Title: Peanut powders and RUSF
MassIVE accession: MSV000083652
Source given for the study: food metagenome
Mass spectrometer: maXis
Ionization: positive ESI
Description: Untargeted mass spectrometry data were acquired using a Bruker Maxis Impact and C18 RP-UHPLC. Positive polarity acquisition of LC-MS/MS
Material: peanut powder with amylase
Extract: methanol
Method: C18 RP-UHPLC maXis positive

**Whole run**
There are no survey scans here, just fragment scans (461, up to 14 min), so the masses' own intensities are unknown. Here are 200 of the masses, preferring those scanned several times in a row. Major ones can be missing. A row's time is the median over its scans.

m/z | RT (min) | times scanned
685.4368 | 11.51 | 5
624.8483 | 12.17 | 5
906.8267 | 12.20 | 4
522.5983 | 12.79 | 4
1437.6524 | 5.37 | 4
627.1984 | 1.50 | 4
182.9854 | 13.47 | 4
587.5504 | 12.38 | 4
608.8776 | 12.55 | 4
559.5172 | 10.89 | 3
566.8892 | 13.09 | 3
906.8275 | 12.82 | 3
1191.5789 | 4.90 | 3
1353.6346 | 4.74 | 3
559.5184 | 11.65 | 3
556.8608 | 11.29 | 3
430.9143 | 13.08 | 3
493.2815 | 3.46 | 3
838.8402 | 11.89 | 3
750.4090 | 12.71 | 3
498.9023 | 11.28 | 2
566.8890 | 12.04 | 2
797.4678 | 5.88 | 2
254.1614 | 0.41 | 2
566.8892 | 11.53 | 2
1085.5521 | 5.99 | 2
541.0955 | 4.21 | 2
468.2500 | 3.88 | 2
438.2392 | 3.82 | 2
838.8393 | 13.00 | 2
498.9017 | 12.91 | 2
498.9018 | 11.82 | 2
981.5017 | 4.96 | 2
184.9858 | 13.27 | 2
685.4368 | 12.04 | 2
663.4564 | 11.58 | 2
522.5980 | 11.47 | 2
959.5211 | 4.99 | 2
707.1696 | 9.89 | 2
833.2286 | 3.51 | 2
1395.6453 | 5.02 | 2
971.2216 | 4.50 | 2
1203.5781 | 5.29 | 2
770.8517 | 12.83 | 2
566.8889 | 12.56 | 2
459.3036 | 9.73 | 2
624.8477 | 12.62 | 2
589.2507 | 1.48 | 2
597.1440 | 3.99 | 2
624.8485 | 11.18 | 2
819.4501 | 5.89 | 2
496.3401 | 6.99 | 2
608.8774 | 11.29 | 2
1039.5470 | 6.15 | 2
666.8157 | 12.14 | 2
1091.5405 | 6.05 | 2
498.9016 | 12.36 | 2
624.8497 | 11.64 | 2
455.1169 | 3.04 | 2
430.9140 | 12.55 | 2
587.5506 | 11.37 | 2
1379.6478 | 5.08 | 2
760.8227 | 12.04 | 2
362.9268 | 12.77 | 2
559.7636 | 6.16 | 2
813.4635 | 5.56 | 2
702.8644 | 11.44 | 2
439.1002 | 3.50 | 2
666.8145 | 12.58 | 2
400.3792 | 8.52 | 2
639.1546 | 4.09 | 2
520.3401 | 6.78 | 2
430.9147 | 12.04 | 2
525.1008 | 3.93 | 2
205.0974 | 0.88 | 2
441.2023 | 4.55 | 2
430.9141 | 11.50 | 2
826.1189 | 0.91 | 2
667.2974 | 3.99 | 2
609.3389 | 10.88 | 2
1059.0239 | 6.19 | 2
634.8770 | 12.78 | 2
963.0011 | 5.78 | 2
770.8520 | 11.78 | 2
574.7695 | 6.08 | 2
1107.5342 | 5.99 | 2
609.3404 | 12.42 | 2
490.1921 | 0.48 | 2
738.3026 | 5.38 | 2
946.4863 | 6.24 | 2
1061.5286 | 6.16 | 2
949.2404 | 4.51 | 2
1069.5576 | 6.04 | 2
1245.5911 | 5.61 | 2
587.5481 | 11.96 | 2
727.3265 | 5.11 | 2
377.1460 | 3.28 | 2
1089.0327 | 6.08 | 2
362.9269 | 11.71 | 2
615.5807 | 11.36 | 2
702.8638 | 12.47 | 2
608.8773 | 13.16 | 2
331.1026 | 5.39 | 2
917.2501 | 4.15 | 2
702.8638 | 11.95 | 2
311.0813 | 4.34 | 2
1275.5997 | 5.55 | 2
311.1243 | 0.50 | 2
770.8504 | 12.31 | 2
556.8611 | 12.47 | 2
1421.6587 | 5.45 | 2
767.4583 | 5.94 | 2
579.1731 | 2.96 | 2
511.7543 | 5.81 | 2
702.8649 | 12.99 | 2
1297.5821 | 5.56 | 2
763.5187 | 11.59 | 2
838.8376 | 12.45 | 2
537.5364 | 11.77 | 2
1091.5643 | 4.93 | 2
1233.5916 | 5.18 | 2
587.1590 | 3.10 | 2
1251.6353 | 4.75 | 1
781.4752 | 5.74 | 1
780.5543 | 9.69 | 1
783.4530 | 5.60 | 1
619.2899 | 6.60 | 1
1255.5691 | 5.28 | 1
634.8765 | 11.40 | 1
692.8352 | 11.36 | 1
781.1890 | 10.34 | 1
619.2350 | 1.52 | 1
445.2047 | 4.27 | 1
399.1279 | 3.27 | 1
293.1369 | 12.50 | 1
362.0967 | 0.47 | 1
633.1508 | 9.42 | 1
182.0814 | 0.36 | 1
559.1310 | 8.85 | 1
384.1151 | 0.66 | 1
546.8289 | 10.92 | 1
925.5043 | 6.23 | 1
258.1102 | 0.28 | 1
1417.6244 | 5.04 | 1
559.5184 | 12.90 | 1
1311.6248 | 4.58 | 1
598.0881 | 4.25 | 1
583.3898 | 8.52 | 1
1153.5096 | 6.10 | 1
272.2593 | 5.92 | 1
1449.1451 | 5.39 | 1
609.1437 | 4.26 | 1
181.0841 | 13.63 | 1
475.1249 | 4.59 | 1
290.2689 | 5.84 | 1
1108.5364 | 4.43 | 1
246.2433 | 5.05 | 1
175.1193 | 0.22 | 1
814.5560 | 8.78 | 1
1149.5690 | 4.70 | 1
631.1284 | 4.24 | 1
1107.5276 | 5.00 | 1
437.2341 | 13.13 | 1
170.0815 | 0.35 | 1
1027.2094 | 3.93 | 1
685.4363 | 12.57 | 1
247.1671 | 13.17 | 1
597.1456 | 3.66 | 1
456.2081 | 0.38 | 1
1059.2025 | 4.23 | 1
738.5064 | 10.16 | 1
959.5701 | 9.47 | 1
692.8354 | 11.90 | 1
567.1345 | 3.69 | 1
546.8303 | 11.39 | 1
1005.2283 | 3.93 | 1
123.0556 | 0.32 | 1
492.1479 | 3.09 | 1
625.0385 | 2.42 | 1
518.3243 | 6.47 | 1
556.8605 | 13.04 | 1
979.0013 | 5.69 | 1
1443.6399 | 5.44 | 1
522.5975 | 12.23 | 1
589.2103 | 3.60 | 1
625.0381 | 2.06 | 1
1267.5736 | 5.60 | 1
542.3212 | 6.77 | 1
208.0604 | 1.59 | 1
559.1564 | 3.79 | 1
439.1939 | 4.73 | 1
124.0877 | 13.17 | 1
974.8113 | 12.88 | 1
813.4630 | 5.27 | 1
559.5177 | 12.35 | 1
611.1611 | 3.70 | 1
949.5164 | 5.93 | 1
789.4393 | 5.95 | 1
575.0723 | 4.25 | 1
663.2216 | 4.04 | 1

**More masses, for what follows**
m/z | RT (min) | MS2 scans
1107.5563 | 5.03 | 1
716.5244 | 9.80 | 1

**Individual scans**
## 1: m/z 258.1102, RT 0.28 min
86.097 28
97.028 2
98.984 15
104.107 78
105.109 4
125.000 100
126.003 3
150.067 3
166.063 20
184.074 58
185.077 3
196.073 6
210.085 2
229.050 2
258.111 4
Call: [M+H]+ of Glycero-3-phosphocholine (C8H20NO6P); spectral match. C[N+](C)(C)CCOP(=O)([O-])OCC(O)CO.
Annotated peaks:
86.097: C5H12N+
98.984: H4O4P+
104.107: C5H14NO+ choline
125.000: C2H6O4P+
166.063: C5H13NO3P+ (piece *P(=O)([O-])OCC[N+](C)(C)C)
184.074: C5H15NO4P+ phosphocholine head group
258.111: C8H21NO6P+ (precursor)

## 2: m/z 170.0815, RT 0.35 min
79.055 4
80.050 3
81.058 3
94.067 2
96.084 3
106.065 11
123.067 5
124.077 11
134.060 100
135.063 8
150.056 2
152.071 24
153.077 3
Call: pyridoxine, C8H11NO3, [M+H]+, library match (level 2). SMILES Cc1ncc(CO)c(CO)c1O.
Annotated peaks:
79.055: C6H7+ (loss of C2H5NO3)
80.050: C5H6N+ (loss of C3H6O3)
106.065: C7H8N+ (loss of CH2O2 + H2O)
124.077: C7H10NO+ (loss of CH2O2)
134.060: C8H8NO+ (loss of 2 H2O)
152.071: C8H10NO2+ (loss of H2O)

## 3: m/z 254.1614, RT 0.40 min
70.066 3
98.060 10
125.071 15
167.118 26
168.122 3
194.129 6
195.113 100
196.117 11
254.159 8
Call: Tentatively Verpacamide A, NC(N)=NCCCC1NC(=O)C2CCCN2C1=O or a related isomer (C11H19N5O2, [M+H]+). Class: Carboxylic acids and derivatives.
Annotated peaks:
98.060: C5H8NO+
125.071: C6H9N2O+
167.118: C9H15N2O+ (loss of C2H5N3O)
194.129: C10H16N3O+ (loss of CH4N2O)
195.113: C10H15N2O2+ (loss of CH5N3)
254.159: C11H20N5O2+ (precursor)

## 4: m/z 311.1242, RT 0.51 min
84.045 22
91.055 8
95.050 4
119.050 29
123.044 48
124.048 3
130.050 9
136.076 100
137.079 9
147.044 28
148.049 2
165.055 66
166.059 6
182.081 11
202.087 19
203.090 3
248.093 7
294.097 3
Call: C14H18N2O6, seen as [M+H]+. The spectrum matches Glutamyltyrosine, NC(CCC(=O)NC(Cc1ccc(O)cc1)C(=O)O)C(=O)O (MSI level 2).
Annotated peaks:
84.045: C4H6NO+
91.055: C7H7+ benzyl/tropylium
95.050: C6H7O+ (piece *c1ccc(O)cc1)
119.050: C8H7O+
123.044: C7H7O2+
130.050: C5H8NO3+ (piece *C(=O)CCC(N)C(=O)O)
136.076: C8H10NO+ tyrosine immonium
147.044: C9H7O2+
165.055: C9H9O3+ (piece *C(Cc1ccc(O)cc1)C(=O)O)
182.081: C9H12NO3+ (piece *NC(Cc1ccc(O)cc1)C(=O)O)
202.087: C12H12NO2+
248.093: C13H14NO4+ (loss of CH5NO2)
294.097: C14H16NO6+ (loss of NH3)

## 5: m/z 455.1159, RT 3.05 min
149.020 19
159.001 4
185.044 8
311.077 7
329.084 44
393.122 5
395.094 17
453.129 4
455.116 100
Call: Tentatively Licoagroside B, Cc1occc(=O)c1OC1OC(COC(=O)CC(C)(O)CC(=O)O)C(O)C(O)C1O or a related isomer (C18H24O12, [M+Na]+). Class: Saccharolipids.
Annotated peaks:
185.044: C8H9O5+
311.077: C14H15O8+
329.084: C12H18NaO9+
455.116: C18H24NaO12+ (precursor)

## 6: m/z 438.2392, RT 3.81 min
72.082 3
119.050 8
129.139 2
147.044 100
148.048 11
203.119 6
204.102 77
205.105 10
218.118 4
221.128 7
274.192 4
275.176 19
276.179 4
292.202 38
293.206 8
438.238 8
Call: Level 2: Dicoumaroyl Spermidine | C25H31N3O4 | [M+H]+ | O=C(C=Cc1ccc(O)cc1)NCCCCNCCCNC(=O)C=Cc1ccc(O)cc1. Class: Benzenoids / Benzene and substituted derivatives.
Annotated peaks:
72.082: C4H10N+
119.050: C8H7O+ (piece *C=Cc1ccc(O)cc1)
129.139: C7H17N2+
147.044: C9H7O2+ coumaroyl acylium
203.119: C12H15N2O+
204.102: C12H14NO2+ (piece *CCCNC(=O)C=Cc1ccc(O)cc1)
221.128: C12H17N2O2+ (piece *NCCCNC(=O)C=Cc1ccc(O)cc1)
274.192: C16H24N3O+
275.176: C16H23N2O2+
292.202: C16H26N3O2+
438.238: C25H32N3O4+ (precursor)

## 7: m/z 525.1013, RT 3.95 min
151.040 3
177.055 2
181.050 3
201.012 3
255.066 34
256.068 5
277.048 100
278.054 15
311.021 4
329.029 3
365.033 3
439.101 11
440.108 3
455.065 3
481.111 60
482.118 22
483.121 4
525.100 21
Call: Likely Malonyldaidzin, O=C(O)CC(=O)OCC1OC(Oc2ccc3c(=O)c(-c4ccc(O)cc4)coc3c2)C(O)C(O)C1O or a close isomer (C24H22O12, [M+Na]+).
Chance of each structure for C24H22O12 [M+Na]+:
0.43 Malonyldaidzin, O=C(O)CC(=O)OCC1OC(Oc2ccc3c(=O)c(-c4ccc(O)cc4)coc3c2)C(O)C(O)C1O
0.07 O=C(O)CC(=O)OCC1OC(Oc2cc(O)c3c(=O)c(-c4ccccc4)coc3c2)C(O)C(O)C1O
0.50 something else
Annotated peaks:
255.066: C15H11O4+
277.048: C15H10NaO4+
439.101: C21H20NaO9+ (loss of C3H2O3)
481.111: C23H22NaO10+ (loss of CO2)
525.100: C24H22NaO12+ (precursor)

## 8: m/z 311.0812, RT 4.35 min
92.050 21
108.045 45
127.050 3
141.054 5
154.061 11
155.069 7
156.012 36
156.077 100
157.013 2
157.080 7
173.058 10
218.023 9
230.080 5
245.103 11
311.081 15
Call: Likely Sulfadimethoxine, COc1cc(NS(=O)(=O)c2ccc(N)cc2)nc(OC)n1 (C12H14N4O4S, [M+H]+). Class: Benzene and substituted derivatives.
Chance of each structure for C12H14N4O4S [M+H]+:
0.79 Sulfadimethoxine, COc1cc(NS(=O)(=O)c2ccc(N)cc2)nc(OC)n1
0.09 sulphamoprine, COc1cc(OC)nc(NS(=O)(=O)c2ccc(N)cc2)n1
0.05 Sulfadoxine, COc1ncnc(NS(=O)(=O)c2ccc(N)cc2)c1OC
0.07 something else
Annotated peaks:
92.050: C6H6N+ (piece *c1ccc(N)cc1)
108.045: C6H6NO+
154.061: C6H8N3O2+ (piece *Nc1cc(OC)nc(OC)n1)
156.012: C6H6NO2S+ (piece *S(=O)(=O)c1ccc(N)cc1)
156.077: C6H10N3O2+ (piece *Nc1cc(OC)nc(OC)n1)
218.023: C6H8N3O4S+ (piece *S(=O)(=O)Nc1cc(OC)nc(OC)n1)
245.103: C12H13N4O2+ (loss of H2O2S)
311.081: C12H15N4O4S+ (precursor)

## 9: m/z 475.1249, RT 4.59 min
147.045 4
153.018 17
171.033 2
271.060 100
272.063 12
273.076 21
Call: Likely Apigenin 7-O-(6''-O-acetylglucoside), CC(=O)OCC1OC(Oc2cc(O)c3c(=O)cc(-c4ccc(O)cc4)oc3c2)C(O)C(O)C1O or a close isomer (C23H22O11, [M+H]+). Class: Flavonoids.
Annotated peaks:
147.045: C9H7O2+
153.018: C7H5O4+
271.060: C15H11O5+
273.076: C15H13O5+

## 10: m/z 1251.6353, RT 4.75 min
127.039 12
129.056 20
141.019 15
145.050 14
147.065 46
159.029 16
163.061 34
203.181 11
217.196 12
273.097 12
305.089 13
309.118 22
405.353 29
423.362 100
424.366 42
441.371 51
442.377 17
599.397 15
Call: Tentatively CC1OC(OC2C(OC3C(OC4C(O)C(C(=O)O)OC(OC5CCC6(C)C(CCC7(C)C6CC=C6C8CC(C)(C)CCC8(CO)C(O)CC67C)C5(C)C)C4OC4OC(CO)C(O)C(O)C4O)OC(CO)C(O)C3O)OC(C)C(O)C2O)C(O)C(O)C1O or a related isomer (C60H98O27, [M+H]+).
Annotated peaks:
127.039: C6H7O3+
129.056: C6H9O3+
141.019: C6H5O4+
145.050: C6H9O4+
147.065: C6H11O4+
159.029: C6H7O5+
163.061: C6H11O5+
203.181: C15H23+
217.196: C16H25+
273.097: C12H17O7+
309.118: C12H21O9+
405.353: C30H45+
423.362: C30H47O+

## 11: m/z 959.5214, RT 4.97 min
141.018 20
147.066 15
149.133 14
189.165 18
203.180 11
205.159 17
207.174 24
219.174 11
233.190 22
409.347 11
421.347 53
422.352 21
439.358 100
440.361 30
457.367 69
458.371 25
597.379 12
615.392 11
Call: Tentatively CC1OC(OC2C(OC3C(OC4CCC5(C)C(CCC6(C)C5CC=C5C7CC(C)(CO)CC(O)C7(C)CCC56C)C4(C)CO)OC(C(=O)O)C(O)C3O)OC(CO)C(O)C2O)C(O)C(O)C1O or a related isomer (C48H78O19, [M+H]+).
Chance of each structure for C48H78O19 [M+H]+:
0.26 CC1OC(OC2C(OC3C(OC4CCC5(C)C(CCC6(C)C5CC=C5C7CC(C)(CO)CC(O)C7(C)CCC56C)C4(C)CO)OC(C(=O)O)C(O)C3O)OC(CO)C(O)C2O)C(O)C(O)C1O
0.11 soyasaponin A3, CC1OC(OC2C(OC3C(OC4CCC5(C)C(CCC6(C)C5CC=C5C7CC(C)(C)C(O)C(O)C7(C)CCC56C)C4(C)CO)OC(C(=O)O)C(O)C3O)OC(CO)C(O)C2O)C(O)C(O)C1O
0.05 CC1OC(OC2C(OC3C(OC4CCC5(C)C(CCC6(C)C5CC=C5C7CC(C)(CO)C(C)C(O)C7(C)CCC56C)C4CO)OC(C(=O)O)C(O)C3O)OC(CO)C(O)C2O)C(O)C(O)C1O
0.58 something else
Annotated peaks:
141.018: C6H5O4+
147.066: C6H11O4+
149.133: C11H17+
189.165: C14H21+
203.180: C15H23+
205.159: C14H21O+
207.174: C14H23O+
219.174: C15H23O+
233.190: C16H25O+
409.347: C29H45O+
421.347: C30H45O+
439.358: C30H47O2+
457.367: C30H49O3+
597.379: C36H53O7+
615.392: C36H55O8+

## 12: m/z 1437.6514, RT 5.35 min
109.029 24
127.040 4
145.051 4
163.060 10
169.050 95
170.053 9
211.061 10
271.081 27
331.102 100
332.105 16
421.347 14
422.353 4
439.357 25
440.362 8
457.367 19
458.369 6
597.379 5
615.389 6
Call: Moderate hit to soyasaponin Ab, O1C(COC(C)=O)C(OC(C)=O)C(OC(C)=O)C(OC(C)=O)C1OC1C(O)COC(OC2C(O)C(C)(C)CC3C4=CCC5C6(C)CCC(OC7OC(C(=O)O)C(O)C(O)C7OC7OC(CO)C(O)C(O)C7OC7OC(CO)C(O)C(O)C7O)C(C)(CO)C6CCC5(C)C4(C)CCC32C)C1O; C67H104O33 as [M+H]+. The formula is firmer than the structure. (Prenol lipids)

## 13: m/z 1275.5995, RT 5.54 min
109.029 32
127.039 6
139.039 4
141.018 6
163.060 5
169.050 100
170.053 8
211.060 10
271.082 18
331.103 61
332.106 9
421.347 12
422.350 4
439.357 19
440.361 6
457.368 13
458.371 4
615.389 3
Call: Likely Soyasaponin Af, CC(=O)OCC1OC(OC2C(O)COC(OC3C(O)C(C)(C)CC4C5=CCC6C7(C)CCC(OC8OC(C(=O)O)C(O)C(O)C8OC8OC(CO)C(O)C(O)C8O)C(C)(CO)C7CCC6(C)C5(C)CCC43C)C2O)C(OC(C)=O)C(OC(C)=O)C1OC(C)=O or a close isomer (C61H94O28, [M+H]+). Class: Organooxygen compounds.
Annotated peaks:
109.029: C6H5O2+
127.039: C6H7O3+
141.018: C6H5O4+
163.060: C6H11O5+
169.050: C8H9O4+
211.060: C10H11O5+
271.082: C12H15O7+
331.103: C14H19O9+
421.347: C30H45O+
439.357: C30H47O2+
457.368: C30H49O3+

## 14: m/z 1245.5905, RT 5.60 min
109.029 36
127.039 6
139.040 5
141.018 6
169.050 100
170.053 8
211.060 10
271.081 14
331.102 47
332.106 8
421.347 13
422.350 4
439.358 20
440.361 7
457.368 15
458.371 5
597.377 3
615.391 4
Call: Tentatively Soyasaponin Ah, CC(=O)OCC1OC(OC2C(O)COC(OC3C(O)C(C)(C)CC4C5=CCC6C7(C)CCC(OC8OC(C(=O)O)C(O)C(O)C8OC8OCC(O)C(O)C8O)C(C)(CO)C7CCC6(C)C5(C)CCC43C)C2O)C(OC(C)=O)C(OC(C)=O)C1OC(C)=O or a related isomer (C60H92O27, [M+H]+). Class: Prenol lipids.
Annotated peaks:
109.029: C6H5O2+
127.039: C6H7O3+
139.040: C7H7O3+
141.018: C6H5O4+
169.050: C8H9O4+
211.060: C10H11O5+
271.081: C12H15O7+
331.102: C14H19O9+
421.347: C30H45O+
439.358: C30H47O2+
457.368: C30H49O3+

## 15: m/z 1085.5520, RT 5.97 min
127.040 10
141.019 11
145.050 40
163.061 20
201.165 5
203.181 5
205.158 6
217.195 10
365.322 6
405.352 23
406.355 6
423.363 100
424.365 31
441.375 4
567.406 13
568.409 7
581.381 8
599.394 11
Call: Likely CC1=C(O)C(=O)CC(OC2CC(C)(C)CC3C4=CCC5C6(C)CCC(OC7OC(C(=O)O)C(O)C(O)C7OC7OC(CO)C(O)C(O)C7OC7OC(CO)C(O)C(O)C7O)C(C)(CO)C6CCC5(C)C4(C)CCC23C)O1 or a close isomer (C54H84O22, [M+H]+).
Annotated peaks:
127.040: C6H7O3+
141.019: C6H5O4+
145.050: C6H9O4+
163.061: C6H11O5+
201.165: C15H21+
205.158: C14H21O+
217.195: C16H25+
365.322: C27H41+
405.352: C30H45+
423.363: C30H47O+
441.375: C30H49O2+
599.394: C36H55O7+

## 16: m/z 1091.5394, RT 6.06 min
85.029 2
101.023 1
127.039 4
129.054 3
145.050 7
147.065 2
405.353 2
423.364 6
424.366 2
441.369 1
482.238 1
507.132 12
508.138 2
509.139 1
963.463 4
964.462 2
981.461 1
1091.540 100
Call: Likely Soyasaponin bg, CC1=C(O)C(=O)CC(OC2CC(C)(C)CC3C4=CCC5C6(C)CCC(OC7OC(C(=O)O)C(O)C(O)C7OC7OC(CO)C(O)C(O)C7OC7OC(C)C(O)C(O)C7O)C(C)(CO)C6CCC5(C)C4(C)CCC23C)O1 or a close isomer (C54H84O21, [M+Na]+). Class: Prenol lipids.
Annotated peaks:
85.029: C4H5O2+
101.023: C4H5O3+
127.039: C6H7O3+
129.054: C6H9O3+
145.050: C6H9O4+
147.065: C6H11O4+
405.353: C30H45+
423.364: C30H47O+
507.132: C18H28NaO15+
963.463: C49H71O19+
1091.540: C54H84NaO21+ (precursor)

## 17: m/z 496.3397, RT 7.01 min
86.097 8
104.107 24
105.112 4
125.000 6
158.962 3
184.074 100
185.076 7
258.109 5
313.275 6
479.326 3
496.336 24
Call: LPC 16:0, C24H50NO7P, [M+H]+; lysophosphatidylcholine by its class-specific fragments.
Annotated peaks:
86.097: C5H12N+
104.107: C5H14NO+
125.000: C2H6O4P+
184.074: C5H15NO4P+
313.275: C19H37O3+
496.336: C24H51NO7P+ (precursor)

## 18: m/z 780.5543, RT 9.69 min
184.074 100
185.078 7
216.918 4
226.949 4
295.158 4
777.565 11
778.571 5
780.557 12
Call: [M+H]+ of PC 36:5, C44H78NO8P (rule-based lipid annotation).
Annotated peaks:
184.074: C5H15NO4P+
780.557: C44H79NO8P+ (precursor)

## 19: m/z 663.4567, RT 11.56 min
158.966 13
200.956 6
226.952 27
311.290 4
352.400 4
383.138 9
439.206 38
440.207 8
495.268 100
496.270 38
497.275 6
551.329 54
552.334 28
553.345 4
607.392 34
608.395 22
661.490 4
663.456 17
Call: C42H63O4P, seen as [M+H]+. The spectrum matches Tris(2,4-di-tert-butylphenyl)phosphate, CC(C)(C)c1ccc(OP(=O)(Oc2ccc(C(C)(C)C)cc2C(C)(C)C)Oc2ccc(C(C)(C)C)cc2C(C)(C)C)c(C(C)(C)C)c1 (MSI level 2). Compound class: Organic acids and derivatives > Organic phosphoric acids and derivatives.
Annotated peaks:
495.268: C30H40O4P+
551.329: C34H48O4P+
607.392: C38H56O4P+ (loss of C4H8)
663.456: C42H64O4P+ (precursor)

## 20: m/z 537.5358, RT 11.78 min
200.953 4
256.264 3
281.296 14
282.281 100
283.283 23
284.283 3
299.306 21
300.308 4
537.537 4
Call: Tentatively N-[2-(hexadecanoylamino)ethyl]hexadecanamide, CCCCCCCCCCCCCCCC(=O)NCCNC(=O)CCCCCCCCCCCCCCC or a related isomer (C34H68N2O2, [M+H]+). Class: Fatty Acyls.
Annotated peaks:
281.296: C18H37N2+
282.281: C18H36NO+
299.306: C18H39N2O+
537.537: C34H69N2O2+ (precursor)

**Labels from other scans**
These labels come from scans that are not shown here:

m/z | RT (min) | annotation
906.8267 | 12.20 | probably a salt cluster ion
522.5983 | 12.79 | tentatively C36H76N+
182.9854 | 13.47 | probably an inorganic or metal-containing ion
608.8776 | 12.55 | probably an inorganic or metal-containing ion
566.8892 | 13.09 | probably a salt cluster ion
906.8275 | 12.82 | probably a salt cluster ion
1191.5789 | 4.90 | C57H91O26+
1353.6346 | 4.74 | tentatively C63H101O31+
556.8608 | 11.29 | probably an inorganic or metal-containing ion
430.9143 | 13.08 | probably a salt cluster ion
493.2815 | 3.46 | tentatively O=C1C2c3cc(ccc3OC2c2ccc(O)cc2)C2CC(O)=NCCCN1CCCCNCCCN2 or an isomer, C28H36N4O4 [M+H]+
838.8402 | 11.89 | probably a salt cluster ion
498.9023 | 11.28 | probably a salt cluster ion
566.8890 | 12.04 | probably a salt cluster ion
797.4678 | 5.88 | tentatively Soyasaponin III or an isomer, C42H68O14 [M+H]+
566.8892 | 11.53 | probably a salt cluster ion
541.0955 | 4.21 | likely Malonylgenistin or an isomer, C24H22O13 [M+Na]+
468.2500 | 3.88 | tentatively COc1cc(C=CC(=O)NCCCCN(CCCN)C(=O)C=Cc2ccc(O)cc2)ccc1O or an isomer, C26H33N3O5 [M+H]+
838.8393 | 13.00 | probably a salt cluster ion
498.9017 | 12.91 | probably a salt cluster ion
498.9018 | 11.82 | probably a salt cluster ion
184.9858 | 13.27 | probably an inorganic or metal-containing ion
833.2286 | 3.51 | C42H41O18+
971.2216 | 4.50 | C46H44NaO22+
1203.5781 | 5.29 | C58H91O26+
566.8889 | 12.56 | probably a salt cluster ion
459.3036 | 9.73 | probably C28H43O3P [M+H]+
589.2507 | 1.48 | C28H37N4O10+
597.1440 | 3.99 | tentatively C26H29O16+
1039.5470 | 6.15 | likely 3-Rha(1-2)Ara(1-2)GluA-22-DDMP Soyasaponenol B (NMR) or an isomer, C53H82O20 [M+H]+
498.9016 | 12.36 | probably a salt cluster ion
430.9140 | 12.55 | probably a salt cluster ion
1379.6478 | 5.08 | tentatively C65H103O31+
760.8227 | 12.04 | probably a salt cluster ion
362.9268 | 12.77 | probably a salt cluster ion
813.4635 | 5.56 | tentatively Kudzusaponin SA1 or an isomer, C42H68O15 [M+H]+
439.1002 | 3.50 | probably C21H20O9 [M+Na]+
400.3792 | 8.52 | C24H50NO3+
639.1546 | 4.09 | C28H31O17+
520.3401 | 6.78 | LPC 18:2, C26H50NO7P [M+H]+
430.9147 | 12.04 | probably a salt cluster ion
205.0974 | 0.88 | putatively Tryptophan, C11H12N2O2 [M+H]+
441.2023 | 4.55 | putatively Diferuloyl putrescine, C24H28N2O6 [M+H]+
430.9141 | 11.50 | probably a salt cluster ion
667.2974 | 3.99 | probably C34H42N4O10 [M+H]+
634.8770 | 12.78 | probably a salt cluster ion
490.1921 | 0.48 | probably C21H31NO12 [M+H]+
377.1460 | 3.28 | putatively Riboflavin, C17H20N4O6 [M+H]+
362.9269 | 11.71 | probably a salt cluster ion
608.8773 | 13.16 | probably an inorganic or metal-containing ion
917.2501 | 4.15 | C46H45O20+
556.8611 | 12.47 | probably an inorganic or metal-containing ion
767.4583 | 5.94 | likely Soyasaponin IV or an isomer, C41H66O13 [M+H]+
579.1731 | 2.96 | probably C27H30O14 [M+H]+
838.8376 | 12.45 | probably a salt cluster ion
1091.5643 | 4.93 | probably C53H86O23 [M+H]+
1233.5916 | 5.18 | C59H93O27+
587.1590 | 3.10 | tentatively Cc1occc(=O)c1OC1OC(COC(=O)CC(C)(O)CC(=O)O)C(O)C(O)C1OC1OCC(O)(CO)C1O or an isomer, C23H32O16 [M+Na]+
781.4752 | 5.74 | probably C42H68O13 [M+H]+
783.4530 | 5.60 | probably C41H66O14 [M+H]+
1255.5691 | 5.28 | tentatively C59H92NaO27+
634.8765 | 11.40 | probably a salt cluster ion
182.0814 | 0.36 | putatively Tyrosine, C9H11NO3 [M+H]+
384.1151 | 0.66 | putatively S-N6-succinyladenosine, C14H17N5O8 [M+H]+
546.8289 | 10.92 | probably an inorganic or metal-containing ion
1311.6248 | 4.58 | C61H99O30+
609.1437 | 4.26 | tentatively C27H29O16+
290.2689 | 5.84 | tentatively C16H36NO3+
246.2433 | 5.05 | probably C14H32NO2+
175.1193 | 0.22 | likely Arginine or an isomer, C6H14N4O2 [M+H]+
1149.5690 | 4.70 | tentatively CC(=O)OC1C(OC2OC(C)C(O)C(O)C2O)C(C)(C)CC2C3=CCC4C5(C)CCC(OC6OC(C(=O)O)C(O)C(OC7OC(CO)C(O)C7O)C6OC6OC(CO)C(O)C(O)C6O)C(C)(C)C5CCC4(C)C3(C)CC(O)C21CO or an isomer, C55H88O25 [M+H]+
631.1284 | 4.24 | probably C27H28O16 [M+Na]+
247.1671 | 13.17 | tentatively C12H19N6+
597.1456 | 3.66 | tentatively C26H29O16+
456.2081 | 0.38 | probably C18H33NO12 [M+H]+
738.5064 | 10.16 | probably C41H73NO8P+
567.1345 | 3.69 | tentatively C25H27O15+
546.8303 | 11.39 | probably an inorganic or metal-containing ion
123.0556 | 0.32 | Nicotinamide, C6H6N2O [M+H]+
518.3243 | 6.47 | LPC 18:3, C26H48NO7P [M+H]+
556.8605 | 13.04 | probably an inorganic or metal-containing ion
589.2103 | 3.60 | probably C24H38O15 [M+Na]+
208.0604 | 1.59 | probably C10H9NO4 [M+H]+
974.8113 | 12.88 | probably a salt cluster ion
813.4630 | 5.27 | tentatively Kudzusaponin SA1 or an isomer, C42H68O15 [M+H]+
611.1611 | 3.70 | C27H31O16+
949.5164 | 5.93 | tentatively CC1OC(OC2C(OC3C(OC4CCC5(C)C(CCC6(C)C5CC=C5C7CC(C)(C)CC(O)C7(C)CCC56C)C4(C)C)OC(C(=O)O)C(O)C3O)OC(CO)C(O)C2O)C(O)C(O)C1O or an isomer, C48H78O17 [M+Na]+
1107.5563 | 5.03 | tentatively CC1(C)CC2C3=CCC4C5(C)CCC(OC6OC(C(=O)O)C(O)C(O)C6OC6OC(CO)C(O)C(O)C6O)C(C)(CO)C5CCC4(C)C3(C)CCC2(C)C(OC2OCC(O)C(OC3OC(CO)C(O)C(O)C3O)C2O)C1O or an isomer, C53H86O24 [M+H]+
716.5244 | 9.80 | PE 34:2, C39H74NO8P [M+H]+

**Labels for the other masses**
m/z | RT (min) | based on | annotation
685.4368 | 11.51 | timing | probably [M+Na]+ of the molecule that gives 663.4564 (putatively Tris(2,4-di-tert-butylphenyl)phosphate), usually a lab contaminant
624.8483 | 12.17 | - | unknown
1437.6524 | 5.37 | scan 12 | tentatively soyasaponin Ab or an isomer, C67H104O33 [M+H]+
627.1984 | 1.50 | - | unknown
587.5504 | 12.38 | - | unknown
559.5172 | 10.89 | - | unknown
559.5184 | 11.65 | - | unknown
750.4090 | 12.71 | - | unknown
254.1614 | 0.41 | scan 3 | tentatively Verpacamide A or an isomer, C11H19N5O2 [M+H]+
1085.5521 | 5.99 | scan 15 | likely CC1=C(O)C(=O)CC(OC2CC(C)(C)CC3C4=CCC5C6(C)CCC(OC7OC(C(=O)O)C(O)C(O)C7OC7OC(CO)C(O)C(O)C7OC7OC(CO)C(O)C(O)C7O)C(C)(CO)C6CCC5(C)C4(C)CCC23C)O1 or an isomer, C54H84O22 [M+H]+
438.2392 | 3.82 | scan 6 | putatively Dicoumaroyl Spermidine, C25H31N3O4 [M+H]+
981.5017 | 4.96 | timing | probably [M+Na]+ of the molecule that gives 959.5211 (C48H78O19)
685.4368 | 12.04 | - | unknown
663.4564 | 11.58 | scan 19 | putatively Tris(2,4-di-tert-butylphenyl)phosphate, C42H63O4P [M+H]+, usually a lab contaminant
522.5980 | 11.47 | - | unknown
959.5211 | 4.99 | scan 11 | tentatively CC1OC(OC2C(OC3C(OC4CCC5(C)C(CCC6(C)C5CC=C5C7CC(C)(CO)CC(O)C7(C)CCC56C)C4(C)CO)OC(C(=O)O)C(O)C3O)OC(CO)C(O)C2O)C(O)C(O)C1O or an isomer, C48H78O19 [M+H]+
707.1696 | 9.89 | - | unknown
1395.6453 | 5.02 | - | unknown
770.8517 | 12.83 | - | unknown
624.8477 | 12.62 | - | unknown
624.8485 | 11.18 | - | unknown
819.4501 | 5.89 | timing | probably [M+Na]+ of the molecule that gives 797.4678 (tentatively Soyasaponin III or an isomer)
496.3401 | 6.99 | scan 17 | LPC 16:0, C24H50NO7P [M+H]+
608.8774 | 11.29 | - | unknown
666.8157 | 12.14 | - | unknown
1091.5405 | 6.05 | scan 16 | likely Soyasaponin bg or an isomer, C54H84O21 [M+Na]+
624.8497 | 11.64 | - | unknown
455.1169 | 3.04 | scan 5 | tentatively Licoagroside B or an isomer, C18H24O12 [M+Na]+
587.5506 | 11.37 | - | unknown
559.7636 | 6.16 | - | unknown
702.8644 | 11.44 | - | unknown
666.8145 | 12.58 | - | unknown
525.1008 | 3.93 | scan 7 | likely Malonyldaidzin or an isomer, C24H22O12 [M+Na]+
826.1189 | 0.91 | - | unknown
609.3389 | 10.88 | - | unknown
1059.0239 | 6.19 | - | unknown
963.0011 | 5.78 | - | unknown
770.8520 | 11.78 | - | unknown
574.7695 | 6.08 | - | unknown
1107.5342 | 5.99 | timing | probably [M+Na]+ of the molecule that gives 1085.5521 (C54H84O22)
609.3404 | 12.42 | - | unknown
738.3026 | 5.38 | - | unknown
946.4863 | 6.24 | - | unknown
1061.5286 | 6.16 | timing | probably [M+Na]+ of the molecule that gives 1039.5470 (C53H82O20)
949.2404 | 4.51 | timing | probably [2M+H]+ of the molecule that gives 475.1249 (likely Apigenin 7-O-(6''-O-acetylglucoside) or an isomer)
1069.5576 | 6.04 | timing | probably [M+H]+ of the molecule that gives 1091.5405 (likely Soyasaponin bg or an isomer)
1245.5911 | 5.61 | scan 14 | tentatively Soyasaponin Ah or an isomer, C60H92O27 [M+H]+
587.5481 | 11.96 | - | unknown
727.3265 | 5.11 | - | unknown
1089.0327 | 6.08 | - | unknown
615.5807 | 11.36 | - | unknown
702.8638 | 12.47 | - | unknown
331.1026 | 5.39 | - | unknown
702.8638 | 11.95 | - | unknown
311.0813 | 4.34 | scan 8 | likely Sulfadimethoxine, C12H14N4O4S [M+H]+, often an added standard
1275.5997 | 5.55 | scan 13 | likely Soyasaponin Af or an isomer, C61H94O28 [M+H]+
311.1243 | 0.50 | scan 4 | putatively Glutamyltyrosine, C14H18N2O6 [M+H]+
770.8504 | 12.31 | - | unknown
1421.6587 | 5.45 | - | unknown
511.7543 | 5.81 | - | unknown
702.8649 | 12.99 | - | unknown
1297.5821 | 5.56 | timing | probably [M+Na]+ of the molecule that gives 1275.5997 (likely Soyasaponin Af or an isomer)
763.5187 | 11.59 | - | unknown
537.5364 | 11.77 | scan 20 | tentatively N-[2-(hexadecanoylamino)ethyl]hexadecanamide or an isomer, C34H68N2O2 [M+H]+, usually a lab contaminant
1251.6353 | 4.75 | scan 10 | tentatively CC1OC(OC2C(OC3C(OC4C(O)C(C(=O)O)OC(OC5CCC6(C)C(CCC7(C)C6CC=C6C8CC(C)(C)CCC8(CO)C(O)CC67C)C5(C)C)C4OC4OC(CO)C(O)C(O)C4O)OC(CO)C(O)C3O)OC(C)C(O)C2O)C(O)C(O)C1O or an isomer, C60H98O27 [M+H]+
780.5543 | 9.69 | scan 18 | PC 36:5, C44H78NO8P [M+H]+
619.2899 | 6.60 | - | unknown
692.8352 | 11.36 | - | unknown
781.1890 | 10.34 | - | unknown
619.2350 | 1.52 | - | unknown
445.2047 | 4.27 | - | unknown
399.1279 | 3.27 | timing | probably [M+Na]+ of the molecule that gives 377.1460 (putatively Riboflavin)
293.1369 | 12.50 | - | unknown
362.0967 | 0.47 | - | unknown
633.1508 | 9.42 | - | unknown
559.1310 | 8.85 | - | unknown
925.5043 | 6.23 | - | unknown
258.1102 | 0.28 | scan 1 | putatively Glycero-3-phosphocholine, C8H20NO6P [M+H]+
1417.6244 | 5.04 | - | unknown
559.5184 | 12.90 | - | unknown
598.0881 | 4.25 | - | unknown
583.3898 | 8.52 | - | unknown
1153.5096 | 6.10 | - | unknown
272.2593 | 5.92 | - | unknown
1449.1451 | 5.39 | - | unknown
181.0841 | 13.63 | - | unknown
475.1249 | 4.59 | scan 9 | likely Apigenin 7-O-(6''-O-acetylglucoside) or an isomer, C23H22O11 [M+H]+
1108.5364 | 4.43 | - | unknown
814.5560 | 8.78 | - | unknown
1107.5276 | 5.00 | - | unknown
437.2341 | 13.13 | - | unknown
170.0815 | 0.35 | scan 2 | putatively pyridoxine, C8H11NO3 [M+H]+
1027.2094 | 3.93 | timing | probably [2M+Na]+ of the molecule that gives 525.1008 (likely Malonyldaidzin or an isomer)
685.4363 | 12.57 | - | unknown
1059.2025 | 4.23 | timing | probably [2M+Na]+ of the molecule that gives 541.0955 (likely Malonylgenistin or an isomer)
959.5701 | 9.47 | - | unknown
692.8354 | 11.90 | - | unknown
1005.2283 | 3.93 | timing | probably [2M+H]+ of the molecule that gives 525.1008 (likely Malonyldaidzin or an isomer)
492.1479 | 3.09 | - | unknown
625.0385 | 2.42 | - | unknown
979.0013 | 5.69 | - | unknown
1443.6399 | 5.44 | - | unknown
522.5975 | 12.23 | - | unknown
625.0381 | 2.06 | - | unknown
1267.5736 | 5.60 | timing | probably [M+Na]+ of the molecule that gives 1245.5911 (tentatively Soyasaponin Ah or an isomer)
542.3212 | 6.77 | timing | probably [M+Na]+ of the molecule that gives 520.3401 (LPC 18:2)
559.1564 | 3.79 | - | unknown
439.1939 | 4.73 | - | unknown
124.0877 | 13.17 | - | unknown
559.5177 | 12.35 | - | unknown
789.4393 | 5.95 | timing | probably [M+Na]+ of the molecule that gives 767.4583 (likely Soyasaponin IV or an isomer)
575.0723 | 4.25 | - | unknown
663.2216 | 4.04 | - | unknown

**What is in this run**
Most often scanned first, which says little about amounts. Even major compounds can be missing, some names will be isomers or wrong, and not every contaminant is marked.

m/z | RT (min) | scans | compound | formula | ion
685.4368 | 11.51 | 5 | putatively Tris(2,4-di-tert-butylphenyl)phosphate, usually a lab contaminant | C42H63O4P | probably [M+Na]+
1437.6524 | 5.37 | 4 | tentatively soyasaponin Ab or an isomer | C67H104O33 | [M+H]+
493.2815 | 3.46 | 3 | tentatively O=C1C2c3cc(ccc3OC2c2ccc(O)cc2)C2CC(O)=NCCCN1CCCCNCCCN2 or an isomer | C28H36N4O4 | [M+H]+
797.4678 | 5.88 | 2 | tentatively Soyasaponin III or an isomer | C42H68O14 | [M+H]+
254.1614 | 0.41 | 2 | tentatively Verpacamide A or an isomer | C11H19N5O2 | [M+H]+
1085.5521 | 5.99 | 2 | likely CC1=C(O)C(=O)CC(OC2CC(C)(C)CC3C4=CCC5C6(C)CCC(OC7OC(C(=O)O)C(O)C(O)C7OC7OC(CO)C(O)C(O)C7OC7OC(CO)C(O)C(O)C7O)C(C)(CO)C6CCC5(C)C4(C)CCC23C)O1 or an isomer | C54H84O22 | [M+H]+
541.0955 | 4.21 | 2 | likely Malonylgenistin or an isomer | C24H22O13 | [M+Na]+
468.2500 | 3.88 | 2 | tentatively COc1cc(C=CC(=O)NCCCCN(CCCN)C(=O)C=Cc2ccc(O)cc2)ccc1O or an isomer | C26H33N3O5 | [M+H]+
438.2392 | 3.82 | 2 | putatively Dicoumaroyl Spermidine | C25H31N3O4 | [M+H]+
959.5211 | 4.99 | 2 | tentatively CC1OC(OC2C(OC3C(OC4CCC5(C)C(CCC6(C)C5CC=C5C7CC(C)(CO)CC(O)C7(C)CCC56C)C4(C)CO)OC(C(=O)O)C(O)C3O)OC(CO)C(O)C2O)C(O)C(O)C1O or an isomer | C48H78O19 | [M+H]+
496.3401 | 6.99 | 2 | LPC 16:0 | C24H50NO7P | [M+H]+
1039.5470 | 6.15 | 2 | likely 3-Rha(1-2)Ara(1-2)GluA-22-DDMP Soyasaponenol B (NMR) or an isomer | C53H82O20 | [M+H]+
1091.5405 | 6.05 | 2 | likely Soyasaponin bg or an isomer | C54H84O21 | [M+Na]+
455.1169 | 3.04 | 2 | tentatively Licoagroside B or an isomer | C18H24O12 | [M+Na]+
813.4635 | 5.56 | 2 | tentatively Kudzusaponin SA1 or an isomer | C42H68O15 | [M+H]+
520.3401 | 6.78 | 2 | LPC 18:2 | C26H50NO7P | [M+H]+
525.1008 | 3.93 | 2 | likely Malonyldaidzin or an isomer | C24H22O12 | [M+Na]+
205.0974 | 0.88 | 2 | putatively Tryptophan | C11H12N2O2 | [M+H]+
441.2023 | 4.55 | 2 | putatively Diferuloyl putrescine | C24H28N2O6 | [M+H]+
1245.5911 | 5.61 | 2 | tentatively Soyasaponin Ah or an isomer | C60H92O27 | [M+H]+
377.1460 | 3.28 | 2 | putatively Riboflavin | C17H20N4O6 | [M+H]+
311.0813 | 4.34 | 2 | likely Sulfadimethoxine, often an added standard | C12H14N4O4S | [M+H]+
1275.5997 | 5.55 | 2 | likely Soyasaponin Af or an isomer | C61H94O28 | [M+H]+
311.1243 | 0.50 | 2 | putatively Glutamyltyrosine | C14H18N2O6 | [M+H]+
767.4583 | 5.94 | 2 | likely Soyasaponin IV or an isomer | C41H66O13 | [M+H]+
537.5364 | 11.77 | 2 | tentatively N-[2-(hexadecanoylamino)ethyl]hexadecanamide or an isomer, usually a lab contaminant | C34H68N2O2 | [M+H]+
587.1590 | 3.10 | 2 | tentatively Cc1occc(=O)c1OC1OC(COC(=O)CC(C)(O)CC(=O)O)C(O)C(O)C1OC1OCC(O)(CO)C1O or an isomer | C23H32O16 | [M+Na]+
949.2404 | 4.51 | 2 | likely Apigenin 7-O-(6''-O-acetylglucoside) or an isomer | C23H22O11 | probably [2M+H]+
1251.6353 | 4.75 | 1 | tentatively CC1OC(OC2C(OC3C(OC4C(O)C(C(=O)O)OC(OC5CCC6(C)C(CCC7(C)C6CC=C6C8CC(C)(C)CCC8(CO)C(O)CC67C)C5(C)C)C4OC4OC(CO)C(O)C(O)C4O)OC(CO)C(O)C3O)OC(C)C(O)C2O)C(O)C(O)C1O or an isomer | C60H98O27 | [M+H]+
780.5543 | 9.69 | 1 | PC 36:5 | C44H78NO8P | [M+H]+
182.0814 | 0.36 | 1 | putatively Tyrosine | C9H11NO3 | [M+H]+
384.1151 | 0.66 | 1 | putatively S-N6-succinyladenosine | C14H17N5O8 | [M+H]+
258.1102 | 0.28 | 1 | putatively Glycero-3-phosphocholine | C8H20NO6P | [M+H]+
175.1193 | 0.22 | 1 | likely Arginine or an isomer | C6H14N4O2 | [M+H]+
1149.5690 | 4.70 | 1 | tentatively CC(=O)OC1C(OC2OC(C)C(O)C(O)C2O)C(C)(C)CC2C3=CCC4C5(C)CCC(OC6OC(C(=O)O)C(O)C(OC7OC(CO)C(O)C7O)C6OC6OC(CO)C(O)C(O)C6O)C(C)(C)C5CCC4(C)C3(C)CC(O)C21CO or an isomer | C55H88O25 | [M+H]+
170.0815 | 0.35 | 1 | putatively pyridoxine | C8H11NO3 | [M+H]+
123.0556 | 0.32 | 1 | Nicotinamide | C6H6N2O | [M+H]+
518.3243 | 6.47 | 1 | LPC 18:3 | C26H48NO7P | [M+H]+
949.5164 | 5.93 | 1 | tentatively CC1OC(OC2C(OC3C(OC4CCC5(C)C(CCC6(C)C5CC=C5C7CC(C)(C)CC(O)C7(C)CCC56C)C4(C)C)OC(C(=O)O)C(O)C3O)OC(CO)C(O)C2O)C(O)C(O)C1O or an isomer | C48H78O17 | [M+Na]+
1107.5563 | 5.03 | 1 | tentatively CC1(C)CC2C3=CCC4C5(C)CCC(OC6OC(C(=O)O)C(O)C(O)C6OC6OC(CO)C(O)C(O)C6O)C(C)(CO)C5CCC4(C)C3(C)CCC2(C)C(OC2OCC(O)C(OC3OC(CO)C(O)C(O)C3O)C2O)C1O or an isomer | C53H86O24 | [M+H]+
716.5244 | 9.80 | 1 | PE 34:2 | C39H74NO8P | [M+H]+